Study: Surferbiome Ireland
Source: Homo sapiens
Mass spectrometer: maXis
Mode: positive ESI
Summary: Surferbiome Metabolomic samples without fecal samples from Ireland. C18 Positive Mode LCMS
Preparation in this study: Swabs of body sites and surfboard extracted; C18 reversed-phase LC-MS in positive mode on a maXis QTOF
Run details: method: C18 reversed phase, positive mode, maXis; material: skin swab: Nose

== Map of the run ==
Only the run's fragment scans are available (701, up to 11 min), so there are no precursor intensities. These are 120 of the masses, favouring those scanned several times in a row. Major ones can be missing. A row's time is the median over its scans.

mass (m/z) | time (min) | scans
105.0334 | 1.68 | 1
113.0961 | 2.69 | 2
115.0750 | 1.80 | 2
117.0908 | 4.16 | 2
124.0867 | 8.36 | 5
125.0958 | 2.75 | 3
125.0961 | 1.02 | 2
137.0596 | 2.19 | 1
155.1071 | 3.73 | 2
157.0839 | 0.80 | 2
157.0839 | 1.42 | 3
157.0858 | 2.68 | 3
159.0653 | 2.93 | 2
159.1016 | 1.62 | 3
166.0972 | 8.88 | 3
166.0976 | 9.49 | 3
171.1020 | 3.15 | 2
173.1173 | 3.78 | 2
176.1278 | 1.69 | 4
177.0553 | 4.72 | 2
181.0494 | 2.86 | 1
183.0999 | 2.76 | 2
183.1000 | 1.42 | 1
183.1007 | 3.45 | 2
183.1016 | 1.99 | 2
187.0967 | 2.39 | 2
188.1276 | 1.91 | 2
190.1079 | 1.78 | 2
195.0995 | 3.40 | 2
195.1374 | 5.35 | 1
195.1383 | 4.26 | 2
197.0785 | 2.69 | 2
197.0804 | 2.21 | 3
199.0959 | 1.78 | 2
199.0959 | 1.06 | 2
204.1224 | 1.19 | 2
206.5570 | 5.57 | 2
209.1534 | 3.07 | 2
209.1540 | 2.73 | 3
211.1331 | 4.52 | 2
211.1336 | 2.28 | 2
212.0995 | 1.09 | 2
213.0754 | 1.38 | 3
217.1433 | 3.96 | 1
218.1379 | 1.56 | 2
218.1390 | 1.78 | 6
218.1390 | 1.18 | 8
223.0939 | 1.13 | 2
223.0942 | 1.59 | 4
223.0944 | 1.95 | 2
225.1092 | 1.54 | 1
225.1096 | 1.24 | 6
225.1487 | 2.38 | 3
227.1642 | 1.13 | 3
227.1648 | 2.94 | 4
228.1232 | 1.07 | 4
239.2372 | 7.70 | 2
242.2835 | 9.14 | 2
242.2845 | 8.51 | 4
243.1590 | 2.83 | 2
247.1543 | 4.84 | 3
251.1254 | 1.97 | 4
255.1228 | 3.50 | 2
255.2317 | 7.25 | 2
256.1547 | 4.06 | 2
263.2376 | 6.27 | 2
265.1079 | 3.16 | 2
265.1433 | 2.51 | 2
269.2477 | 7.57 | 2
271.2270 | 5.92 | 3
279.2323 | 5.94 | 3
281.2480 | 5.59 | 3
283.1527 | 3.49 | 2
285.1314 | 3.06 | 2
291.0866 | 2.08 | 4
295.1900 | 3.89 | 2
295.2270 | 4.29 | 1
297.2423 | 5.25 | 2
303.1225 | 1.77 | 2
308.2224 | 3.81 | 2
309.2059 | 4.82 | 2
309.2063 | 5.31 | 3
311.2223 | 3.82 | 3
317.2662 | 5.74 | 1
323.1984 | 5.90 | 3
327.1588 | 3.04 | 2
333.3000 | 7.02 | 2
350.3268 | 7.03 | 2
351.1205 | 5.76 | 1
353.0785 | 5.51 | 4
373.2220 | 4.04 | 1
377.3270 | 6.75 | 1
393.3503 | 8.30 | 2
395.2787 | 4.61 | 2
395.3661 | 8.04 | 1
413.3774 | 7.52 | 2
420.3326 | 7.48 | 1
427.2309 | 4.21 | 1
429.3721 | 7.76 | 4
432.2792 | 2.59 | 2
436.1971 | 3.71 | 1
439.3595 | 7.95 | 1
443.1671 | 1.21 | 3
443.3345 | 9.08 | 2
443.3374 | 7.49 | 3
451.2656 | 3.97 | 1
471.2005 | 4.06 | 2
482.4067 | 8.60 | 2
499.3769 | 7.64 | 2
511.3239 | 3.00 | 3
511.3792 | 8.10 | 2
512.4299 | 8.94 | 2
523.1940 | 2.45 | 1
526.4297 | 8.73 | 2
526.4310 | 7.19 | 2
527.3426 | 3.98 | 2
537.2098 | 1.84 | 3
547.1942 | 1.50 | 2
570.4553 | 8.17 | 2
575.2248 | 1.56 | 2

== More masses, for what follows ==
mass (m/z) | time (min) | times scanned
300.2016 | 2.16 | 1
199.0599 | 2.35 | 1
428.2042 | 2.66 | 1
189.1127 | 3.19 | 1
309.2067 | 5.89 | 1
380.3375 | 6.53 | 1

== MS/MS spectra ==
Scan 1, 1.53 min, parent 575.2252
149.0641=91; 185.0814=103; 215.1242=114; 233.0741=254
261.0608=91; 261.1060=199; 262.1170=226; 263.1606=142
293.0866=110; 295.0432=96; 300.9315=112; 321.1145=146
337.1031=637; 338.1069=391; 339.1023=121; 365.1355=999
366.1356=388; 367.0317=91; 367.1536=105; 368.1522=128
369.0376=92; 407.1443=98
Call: C31H36NaO9+; most likely C31H36O9 as [M+Na]+. No structure assigned. A better scan would help confirm this. Estimated probability 0.74.
Peaks:
- 407.1443: C22H24NaO6+
- 365.1355: C20H22NaO5+
- 337.1031: C18H18NaO5+
- 321.1145: C11H22NaO9+
- 293.0866: C11H17O9+
- 263.1606: C14H24NaO3+
- 262.1170: C13H19NaO4+•
- 261.0608: C10H13O8+
- 215.1242: C9H20NaO4+
- 185.0814: C9H13O4+

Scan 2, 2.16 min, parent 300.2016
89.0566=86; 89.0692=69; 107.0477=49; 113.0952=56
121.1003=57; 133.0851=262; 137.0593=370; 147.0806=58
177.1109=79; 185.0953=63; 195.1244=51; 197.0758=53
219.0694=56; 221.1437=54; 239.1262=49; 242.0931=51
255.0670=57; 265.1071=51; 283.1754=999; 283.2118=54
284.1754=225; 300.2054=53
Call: [M+NH4]+ of C12H26O7, probably Hexaethylene glycol, OCCOCCOCCOCCOCCOCCO. A better scan would help confirm this. Estimated probability 0.79.
Peaks:
- 283.1754: C12H27O7+ (NH3 lost)
- 147.0806: C10H11O+
- 137.0593: C8H9O2+
- 133.0851: C6H13O3+
- 121.1003: C9H13+
- 113.0952: C7H13O+
Possible structures for C12H26O7 [M+NH4]+ (probability):
- Hexaethylene glycol, OCCOCCOCCOCCOCCOCCO (0.79)
- other (0.21)

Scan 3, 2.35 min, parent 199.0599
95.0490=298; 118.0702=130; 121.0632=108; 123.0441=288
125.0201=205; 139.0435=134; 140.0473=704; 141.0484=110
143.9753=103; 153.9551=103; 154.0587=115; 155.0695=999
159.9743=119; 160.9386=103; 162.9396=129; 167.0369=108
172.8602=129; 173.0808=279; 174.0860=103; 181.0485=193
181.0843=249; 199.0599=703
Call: [M+H]+ of C9H10O5; best candidate, uncertain: Syringic acid, COc1cc(C(=O)O)cc(OC)c1O. Estimated probability 0.56. Class: Benzene and substituted derivatives.
Peaks:
- 199.0599: precursor
- 181.0485: C9H9O4+ (H2O lost)
- 155.0695: C8H11O3+ (CO2 lost)
- 140.0473: C7H8O3+•
- 123.0441: C7H7O2+ (C2H4O3 lost)
- 95.0490: C6H7O+
Possible structures for C9H10O5 [M+H]+ (probability):
- Syringic acid, COc1cc(C(=O)O)cc(OC)c1O (0.56)
- 3-Hydroxy-4,5-dimethoxybenzoic acid, COc1cc(C(=O)O)cc(O)c1OC (0.21)
- other (0.23)

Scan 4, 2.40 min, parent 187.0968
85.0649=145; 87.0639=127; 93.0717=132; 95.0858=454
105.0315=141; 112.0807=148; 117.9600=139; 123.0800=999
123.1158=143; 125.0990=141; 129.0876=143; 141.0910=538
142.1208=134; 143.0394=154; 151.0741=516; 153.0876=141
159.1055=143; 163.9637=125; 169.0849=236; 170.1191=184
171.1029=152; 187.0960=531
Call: C9H15O4+; most likely C9H14O4 as [M+H]+. No structure assigned.

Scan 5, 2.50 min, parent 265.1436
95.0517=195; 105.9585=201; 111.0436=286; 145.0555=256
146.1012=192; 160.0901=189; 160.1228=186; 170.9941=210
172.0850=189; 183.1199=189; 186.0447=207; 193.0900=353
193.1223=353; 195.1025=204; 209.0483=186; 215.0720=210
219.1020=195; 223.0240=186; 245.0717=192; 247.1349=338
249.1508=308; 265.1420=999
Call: C15H21O4+; most likely C15H20O4 as [M+H]+. No structure assigned. Much of the strong signal is not assigned to this ion.

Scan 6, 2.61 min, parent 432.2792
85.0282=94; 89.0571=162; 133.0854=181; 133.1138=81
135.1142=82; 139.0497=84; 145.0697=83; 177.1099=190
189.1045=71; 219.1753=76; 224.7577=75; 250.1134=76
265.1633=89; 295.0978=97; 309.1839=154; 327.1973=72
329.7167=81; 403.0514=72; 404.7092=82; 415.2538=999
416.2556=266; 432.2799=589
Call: [M+NH4]+ of C18H38O10; best candidate, uncertain: Nonaethylene glycol, OCCOCCOCCOCCOCCOCCOCCOCCOCCO. A better scan would help confirm this. Estimated probability 0.52.
Peaks:
- 432.2799: precursor
- 415.2538: C18H39O10+ (NH3 lost)
- 219.1753: C15H23O+
- 133.0854: C6H13O3+
- 85.0282: C4H5O2+
Possible structures for C18H38O10 [M+NH4]+ (probability):
- Nonaethylene glycol, OCCOCCOCCOCCOCCOCCOCCOCCOCCO (0.52)
- other (0.48)

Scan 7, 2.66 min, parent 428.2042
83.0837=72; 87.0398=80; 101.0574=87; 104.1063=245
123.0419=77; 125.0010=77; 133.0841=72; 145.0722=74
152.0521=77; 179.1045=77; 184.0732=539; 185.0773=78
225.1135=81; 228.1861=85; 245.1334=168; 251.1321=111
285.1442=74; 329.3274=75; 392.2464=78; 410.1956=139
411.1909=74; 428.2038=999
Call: A weak lead: LPC 9:1;O2, C17H34NO9P, [M+H]+. Estimated probability 0.57.
Peaks:
- 428.2038: precursor
- 410.1956: C17H33NO8P+ (H2O lost)
- 225.1135: C12H17O4+
- 184.0732: C5H15NO4P+
- 104.1063: C5H14NO+

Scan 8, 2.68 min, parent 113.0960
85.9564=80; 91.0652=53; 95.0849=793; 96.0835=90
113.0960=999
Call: C7H13O+; most likely C7H12O as [M+H]+. No structure assigned. Estimated probability 0.95.
Peaks:
- 113.0960: precursor
- 95.0849: C7H11+ (H2O lost)
Possible structures for C7H12O [M+H]+ (probability):
- 2-methylcyclohexanone, CC1CCCCC1=O (0.30)
- 5-Methyl-5-hexen-2-one, C=C(C)CCC(C)=O (0.05)
- 1-methyl-2-methylidenecyclopentan-1-ol, C=C1CCCC1(C)O (0.03)
- other (0.62)

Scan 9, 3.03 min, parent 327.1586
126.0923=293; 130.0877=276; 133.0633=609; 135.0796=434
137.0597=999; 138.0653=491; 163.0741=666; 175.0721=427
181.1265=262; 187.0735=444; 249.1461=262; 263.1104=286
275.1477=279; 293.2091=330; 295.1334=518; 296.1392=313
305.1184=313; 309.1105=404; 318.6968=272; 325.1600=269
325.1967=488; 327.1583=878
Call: C20H23O4+; most likely C20H22O4 as [M+H]+. No structure assigned. Much of the strong signal is not assigned to this ion.

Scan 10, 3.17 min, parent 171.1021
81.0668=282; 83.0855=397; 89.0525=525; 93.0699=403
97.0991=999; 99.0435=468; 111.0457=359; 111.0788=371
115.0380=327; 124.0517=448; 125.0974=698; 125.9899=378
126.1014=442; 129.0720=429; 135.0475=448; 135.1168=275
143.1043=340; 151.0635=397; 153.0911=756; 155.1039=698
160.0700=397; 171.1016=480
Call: C9H15O3+; most likely C9H14O3 as [M+H]+. No structure assigned. Much of the strong signal is not assigned to this ion.

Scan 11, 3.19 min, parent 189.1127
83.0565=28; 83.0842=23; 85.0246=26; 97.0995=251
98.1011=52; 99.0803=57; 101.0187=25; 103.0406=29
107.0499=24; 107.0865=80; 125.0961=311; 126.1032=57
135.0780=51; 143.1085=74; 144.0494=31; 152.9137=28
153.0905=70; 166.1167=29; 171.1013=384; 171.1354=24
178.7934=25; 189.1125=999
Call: [M+H]+ of C9H16O4; best candidate, uncertain: Azelaic acid, O=C(O)CCCCCCCC(=O)O. A better scan would help confirm this. Estimated probability 0.64.
Peaks:
- 189.1125: precursor
- 171.1013: C9H15O3+ (H2O lost)
- 153.0905: C9H13O2+ (2 H2O lost)
- 125.0961: C8H13O+ (CH2O2 + H2O lost)
- 107.0865: C8H11+
- 107.0499: C7H7O+
- 99.0803: C6H11O+ (C3H6O3 lost)
Possible structures for C9H16O4 [M+H]+ (probability):
- Azelaic acid, O=C(O)CCCCCCCC(=O)O (0.64)
- other (0.36)

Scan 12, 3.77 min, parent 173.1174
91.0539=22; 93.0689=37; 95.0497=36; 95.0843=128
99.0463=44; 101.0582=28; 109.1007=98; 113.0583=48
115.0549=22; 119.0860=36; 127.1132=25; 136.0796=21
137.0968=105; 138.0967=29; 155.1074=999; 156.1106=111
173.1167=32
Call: C9H17O3+; most likely C9H16O3 as [M+H]+. No structure assigned. A better scan would help confirm this. Estimated probability 0.83.
Peaks:
- 173.1167: precursor
- 155.1074: C9H15O2+ (H2O lost)
- 137.0968: C9H13O+ (2 H2O lost)
- 109.1007: C8H13+ (CH2O2 + H2O lost)

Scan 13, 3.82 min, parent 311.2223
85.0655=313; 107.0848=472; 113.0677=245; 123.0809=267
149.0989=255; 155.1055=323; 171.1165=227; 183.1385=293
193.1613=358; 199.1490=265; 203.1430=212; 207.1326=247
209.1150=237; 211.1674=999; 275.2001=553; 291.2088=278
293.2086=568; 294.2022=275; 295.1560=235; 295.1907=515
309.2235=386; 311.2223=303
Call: C18H31O4+; most likely C18H30O4 as [M+H]+. No structure assigned.

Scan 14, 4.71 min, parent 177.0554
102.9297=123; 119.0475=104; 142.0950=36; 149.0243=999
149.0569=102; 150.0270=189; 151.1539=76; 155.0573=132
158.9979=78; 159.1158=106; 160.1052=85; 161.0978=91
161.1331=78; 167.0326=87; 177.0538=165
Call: [M+H-H2O]+ of C10H10O4; best candidate, uncertain: Monoethyl phthalate, CCOC(=O)c1ccccc1C(=O)O. A better scan would help confirm this. Estimated probability 0.70.
Peaks:
- 177.0538: precursor
- 149.0243: C8H5O3+ (C2H4 lost)
Possible structures for C10H10O4 [M+H-H2O]+ (probability):
- Monoethyl phthalate, CCOC(=O)c1ccccc1C(=O)O (0.70)
- other (0.30)

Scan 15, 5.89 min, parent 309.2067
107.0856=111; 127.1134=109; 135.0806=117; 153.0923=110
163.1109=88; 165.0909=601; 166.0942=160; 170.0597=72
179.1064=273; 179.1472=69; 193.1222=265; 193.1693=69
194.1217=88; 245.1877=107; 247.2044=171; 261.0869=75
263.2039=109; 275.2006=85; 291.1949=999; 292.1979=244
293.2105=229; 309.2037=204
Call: A weak lead: FA 18:4;O2, C18H28O4, [M+H]+. Estimated probability 0.55.
Peaks:
- 309.2037: precursor
- 291.1949: C18H27O3+ (H2O lost)
- 247.2044: C17H27O+ (CH2O3 lost)
- 193.1222: C12H17O2+
- 179.1064: C11H15O2+
- 165.0909: C10H13O2+
- 163.1109: C11H15O+
- 135.0806: C9H11O+
- 107.0856: C8H11+

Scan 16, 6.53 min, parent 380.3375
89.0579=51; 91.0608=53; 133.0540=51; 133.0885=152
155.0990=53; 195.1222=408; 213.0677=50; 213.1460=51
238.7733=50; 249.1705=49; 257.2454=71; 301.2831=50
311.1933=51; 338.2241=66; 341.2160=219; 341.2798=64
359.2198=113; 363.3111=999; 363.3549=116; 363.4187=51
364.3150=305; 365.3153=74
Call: Likely 3,6,9,12-Tetraoxatetracosan-1-ol, CCCCCCCCCCCCOCCOCCOCCOCCO or a close isomer (C20H42O5, [M+NH4]+). Estimated probability 0.83. Class: Organooxygen compounds.
Peaks:
- 363.3111: C20H43O5+ (NH3 lost)
- 195.1222: C8H19O5+

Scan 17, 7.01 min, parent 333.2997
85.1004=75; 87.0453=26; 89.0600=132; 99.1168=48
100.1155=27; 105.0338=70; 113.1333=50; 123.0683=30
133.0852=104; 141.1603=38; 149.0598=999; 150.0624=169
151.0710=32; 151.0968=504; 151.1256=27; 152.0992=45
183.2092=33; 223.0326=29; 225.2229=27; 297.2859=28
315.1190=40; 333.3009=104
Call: C19H41O4+; most likely C19H40O4 as [M+H]+. No structure assigned.

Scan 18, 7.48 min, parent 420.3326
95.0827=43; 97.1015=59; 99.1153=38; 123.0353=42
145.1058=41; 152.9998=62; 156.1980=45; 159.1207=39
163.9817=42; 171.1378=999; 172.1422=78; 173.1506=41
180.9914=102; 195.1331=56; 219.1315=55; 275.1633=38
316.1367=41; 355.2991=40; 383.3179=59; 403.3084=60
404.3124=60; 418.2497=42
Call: [M+NH4]+ of C22H42O6; a weak lead is Triethylene glycol bis(2-ethylhexanoate), CCCCC(CC)C(=O)OCCOCCOCCOC(=O)C(CC)CCCC or something close to it. Estimated probability 0.57.
Peaks:
- 171.1378: C10H19O2+
- 97.1015: C7H13+
Possible structures for C22H42O6 [M+NH4]+ (probability):
- Triethylene glycol bis(2-ethylhexanoate), CCCCC(CC)C(=O)OCCOCCOCCOC(=O)C(CC)CCCC (0.18)
- Span 40, CCCCCCCCCCCCCCCC(=O)OCC(O)C1OCC(O)C1O (0.04)
- other (0.78)

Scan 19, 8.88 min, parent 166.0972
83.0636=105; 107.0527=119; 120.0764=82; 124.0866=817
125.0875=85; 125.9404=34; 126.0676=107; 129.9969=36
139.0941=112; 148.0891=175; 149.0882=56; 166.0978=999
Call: C8H12N3O+; most likely C8H11N3O as [M+H]+. No structure assigned. Estimated probability 0.85. Class: Organonitrogen compounds. A better scan would help confirm this.
Peaks:
- 166.0978: precursor
- 124.0866: C6H10N3+ (C2H2O lost)

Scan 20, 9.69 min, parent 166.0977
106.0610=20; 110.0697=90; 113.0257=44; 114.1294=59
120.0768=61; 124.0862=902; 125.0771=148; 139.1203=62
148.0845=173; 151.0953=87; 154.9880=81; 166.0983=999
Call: C8H12N3O+; most likely C8H11N3O as [M+H]+. No structure assigned. Estimated probability 0.90.
Peaks:
- 166.0983: precursor
- 124.0862: C6H10N3+ (C2H2O lost)
Possible structures for C8H11N3O [M+H]+ (probability):
- N-(4,6-dimethylpyrimidin-2-yl)acetamide, CC(=O)Nc1nc(C)cc(C)n1 (0.27)
- N-(2,4-diaminophenyl)acetamide, CC(=O)Nc1ccc(N)cc1N (0.05)
- other (0.68)

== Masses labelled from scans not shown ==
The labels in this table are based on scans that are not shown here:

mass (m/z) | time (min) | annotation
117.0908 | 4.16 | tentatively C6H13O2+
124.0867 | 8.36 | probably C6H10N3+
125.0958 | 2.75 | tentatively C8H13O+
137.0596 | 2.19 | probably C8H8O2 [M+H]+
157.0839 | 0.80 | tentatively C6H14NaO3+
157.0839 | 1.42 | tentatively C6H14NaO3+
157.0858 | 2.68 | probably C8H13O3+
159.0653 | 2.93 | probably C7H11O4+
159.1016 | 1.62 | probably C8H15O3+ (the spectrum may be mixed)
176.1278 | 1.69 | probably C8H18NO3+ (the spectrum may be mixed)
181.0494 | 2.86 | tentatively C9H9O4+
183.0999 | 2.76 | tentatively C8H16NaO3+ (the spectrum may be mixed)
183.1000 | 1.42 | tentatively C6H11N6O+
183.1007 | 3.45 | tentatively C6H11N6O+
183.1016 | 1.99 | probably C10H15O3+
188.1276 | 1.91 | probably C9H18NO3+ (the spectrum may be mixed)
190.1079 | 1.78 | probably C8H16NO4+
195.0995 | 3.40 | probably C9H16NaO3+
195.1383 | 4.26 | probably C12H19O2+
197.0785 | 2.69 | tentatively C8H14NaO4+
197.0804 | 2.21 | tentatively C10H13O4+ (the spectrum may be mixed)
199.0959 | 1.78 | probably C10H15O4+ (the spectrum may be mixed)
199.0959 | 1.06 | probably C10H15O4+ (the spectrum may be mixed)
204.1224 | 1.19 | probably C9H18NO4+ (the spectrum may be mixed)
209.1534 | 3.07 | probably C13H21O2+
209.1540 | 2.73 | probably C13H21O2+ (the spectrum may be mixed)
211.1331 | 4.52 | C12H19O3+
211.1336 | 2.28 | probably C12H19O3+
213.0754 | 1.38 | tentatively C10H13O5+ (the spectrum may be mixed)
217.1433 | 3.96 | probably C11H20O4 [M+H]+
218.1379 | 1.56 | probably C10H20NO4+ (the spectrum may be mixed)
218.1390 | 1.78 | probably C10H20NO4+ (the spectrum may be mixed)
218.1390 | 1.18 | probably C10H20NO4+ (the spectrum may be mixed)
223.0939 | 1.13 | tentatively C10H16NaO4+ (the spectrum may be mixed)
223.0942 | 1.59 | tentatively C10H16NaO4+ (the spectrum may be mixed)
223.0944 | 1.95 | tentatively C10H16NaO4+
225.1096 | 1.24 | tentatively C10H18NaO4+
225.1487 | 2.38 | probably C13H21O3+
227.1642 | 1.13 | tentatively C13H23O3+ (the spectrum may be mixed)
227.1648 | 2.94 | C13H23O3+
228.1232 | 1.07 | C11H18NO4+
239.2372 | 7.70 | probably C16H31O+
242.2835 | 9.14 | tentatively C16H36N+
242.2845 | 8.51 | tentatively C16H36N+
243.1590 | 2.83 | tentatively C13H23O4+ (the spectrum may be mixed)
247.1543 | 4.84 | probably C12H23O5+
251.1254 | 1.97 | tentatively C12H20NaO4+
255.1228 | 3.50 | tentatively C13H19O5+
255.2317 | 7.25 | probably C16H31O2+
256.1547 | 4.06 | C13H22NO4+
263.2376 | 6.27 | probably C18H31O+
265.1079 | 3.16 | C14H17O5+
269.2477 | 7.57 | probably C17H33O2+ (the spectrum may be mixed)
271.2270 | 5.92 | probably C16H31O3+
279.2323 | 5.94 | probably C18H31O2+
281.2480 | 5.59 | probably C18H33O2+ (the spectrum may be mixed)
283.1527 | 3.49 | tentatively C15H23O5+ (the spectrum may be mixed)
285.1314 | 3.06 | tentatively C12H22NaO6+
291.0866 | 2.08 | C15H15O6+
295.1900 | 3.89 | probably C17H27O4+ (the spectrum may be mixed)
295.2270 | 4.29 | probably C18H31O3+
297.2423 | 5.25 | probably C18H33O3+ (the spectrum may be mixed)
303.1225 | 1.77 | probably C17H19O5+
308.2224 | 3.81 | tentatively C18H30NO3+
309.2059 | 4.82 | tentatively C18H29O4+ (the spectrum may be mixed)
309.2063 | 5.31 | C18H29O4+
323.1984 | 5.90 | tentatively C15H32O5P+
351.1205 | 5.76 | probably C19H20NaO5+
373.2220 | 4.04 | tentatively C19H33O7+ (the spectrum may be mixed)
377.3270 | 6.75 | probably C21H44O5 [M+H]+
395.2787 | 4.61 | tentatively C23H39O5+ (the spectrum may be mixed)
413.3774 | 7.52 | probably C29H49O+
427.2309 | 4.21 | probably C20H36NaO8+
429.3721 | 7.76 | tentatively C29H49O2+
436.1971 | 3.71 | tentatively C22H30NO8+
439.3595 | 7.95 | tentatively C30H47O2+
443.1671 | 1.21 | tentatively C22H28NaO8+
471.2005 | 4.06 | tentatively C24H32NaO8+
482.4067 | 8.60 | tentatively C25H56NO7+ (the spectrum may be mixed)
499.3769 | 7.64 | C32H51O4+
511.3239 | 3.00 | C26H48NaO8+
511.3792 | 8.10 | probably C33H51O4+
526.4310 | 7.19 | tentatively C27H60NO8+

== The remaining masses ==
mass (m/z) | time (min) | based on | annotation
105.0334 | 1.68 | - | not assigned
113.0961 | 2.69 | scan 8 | probably C7H12O [M+H]+
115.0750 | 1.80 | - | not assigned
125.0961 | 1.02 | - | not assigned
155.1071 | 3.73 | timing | probably [M+H-H2O]+ of the molecule that gives 173.1173 (C9H16O3)
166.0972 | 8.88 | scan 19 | probably C8H11N3O [M+H]+
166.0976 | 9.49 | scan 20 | probably C8H11N3O [M+H]+
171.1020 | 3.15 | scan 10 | probably C9H14O3 [M+H]+ (the spectrum may be mixed)
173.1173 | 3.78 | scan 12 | probably C9H16O3 [M+H]+
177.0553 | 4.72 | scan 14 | tentatively Monoethyl phthalate, C10H10O4 [M+H-H2O]+, usually a lab contaminant
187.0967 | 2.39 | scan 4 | probably C9H14O4 [M+H]+
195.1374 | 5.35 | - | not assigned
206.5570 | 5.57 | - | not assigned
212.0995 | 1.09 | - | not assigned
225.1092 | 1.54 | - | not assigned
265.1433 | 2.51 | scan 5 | probably C15H20O4 [M+H]+ (the spectrum may be mixed)
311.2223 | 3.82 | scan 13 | probably C18H30O4 [M+H]+
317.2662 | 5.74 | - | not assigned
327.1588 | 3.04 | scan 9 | probably C20H22O4 [M+H]+ (the spectrum may be mixed)
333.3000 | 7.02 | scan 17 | probably C19H40O4 [M+H]+
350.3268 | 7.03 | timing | probably [M+NH4]+ of the molecule that gives 333.3000 (C19H40O4)
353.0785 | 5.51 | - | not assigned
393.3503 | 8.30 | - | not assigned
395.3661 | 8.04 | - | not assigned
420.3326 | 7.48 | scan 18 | tentatively Triethylene glycol bis(2-ethylhexanoate) or an isomer, C22H42O6 [M+NH4]+, usually a lab contaminant
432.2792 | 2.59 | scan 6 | tentatively Nonaethylene glycol, C18H38O10 [M+NH4]+, usually a lab contaminant
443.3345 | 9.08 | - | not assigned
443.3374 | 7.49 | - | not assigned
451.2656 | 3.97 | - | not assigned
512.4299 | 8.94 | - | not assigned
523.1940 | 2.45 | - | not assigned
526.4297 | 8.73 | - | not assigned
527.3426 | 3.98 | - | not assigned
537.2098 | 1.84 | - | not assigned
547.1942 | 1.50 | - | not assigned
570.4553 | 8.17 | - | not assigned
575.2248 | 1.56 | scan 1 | probably C31H36O9 [M+Na]+
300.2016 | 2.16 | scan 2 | likely Hexaethylene glycol, C12H26O7 [M+NH4]+, usually a lab contaminant
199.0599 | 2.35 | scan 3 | tentatively Syringic acid, C9H10O5 [M+H]+
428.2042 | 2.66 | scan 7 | tentatively LPC 9:1;O2, C17H34NO9P [M+H]+
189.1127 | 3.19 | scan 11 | tentatively Azelaic acid, C9H16O4 [M+H]+
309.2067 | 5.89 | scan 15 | tentatively FA 18:4;O2, C18H28O4 [M+H]+
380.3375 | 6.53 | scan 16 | likely 3,6,9,12-Tetraoxatetracosan-1-ol or an isomer, C20H42O5 [M+NH4]+, usually a lab contaminant

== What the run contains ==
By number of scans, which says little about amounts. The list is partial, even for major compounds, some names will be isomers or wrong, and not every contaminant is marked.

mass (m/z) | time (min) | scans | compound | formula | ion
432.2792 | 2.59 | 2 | tentatively Nonaethylene glycol, usually a lab contaminant | C18H38O10 | [M+NH4]+
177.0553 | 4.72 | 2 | tentatively Monoethyl phthalate, usually a lab contaminant | C10H10O4 | [M+H-H2O]+
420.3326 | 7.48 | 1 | tentatively Triethylene glycol bis(2-ethylhexanoate) or an isomer, usually a lab contaminant | C22H42O6 | [M+NH4]+
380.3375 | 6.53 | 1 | likely 3,6,9,12-Tetraoxatetracosan-1-ol or an isomer, usually a lab contaminant | C20H42O5 | [M+NH4]+
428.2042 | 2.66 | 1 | tentatively LPC 9:1;O2 | C17H34NO9P | [M+H]+
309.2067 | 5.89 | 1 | tentatively FA 18:4;O2 | C18H28O4 | [M+H]+
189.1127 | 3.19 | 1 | tentatively Azelaic acid | C9H16O4 | [M+H]+
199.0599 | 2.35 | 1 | tentatively Syringic acid | C9H10O5 | [M+H]+
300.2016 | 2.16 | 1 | likely Hexaethylene glycol, usually a lab contaminant | C12H26O7 | [M+NH4]+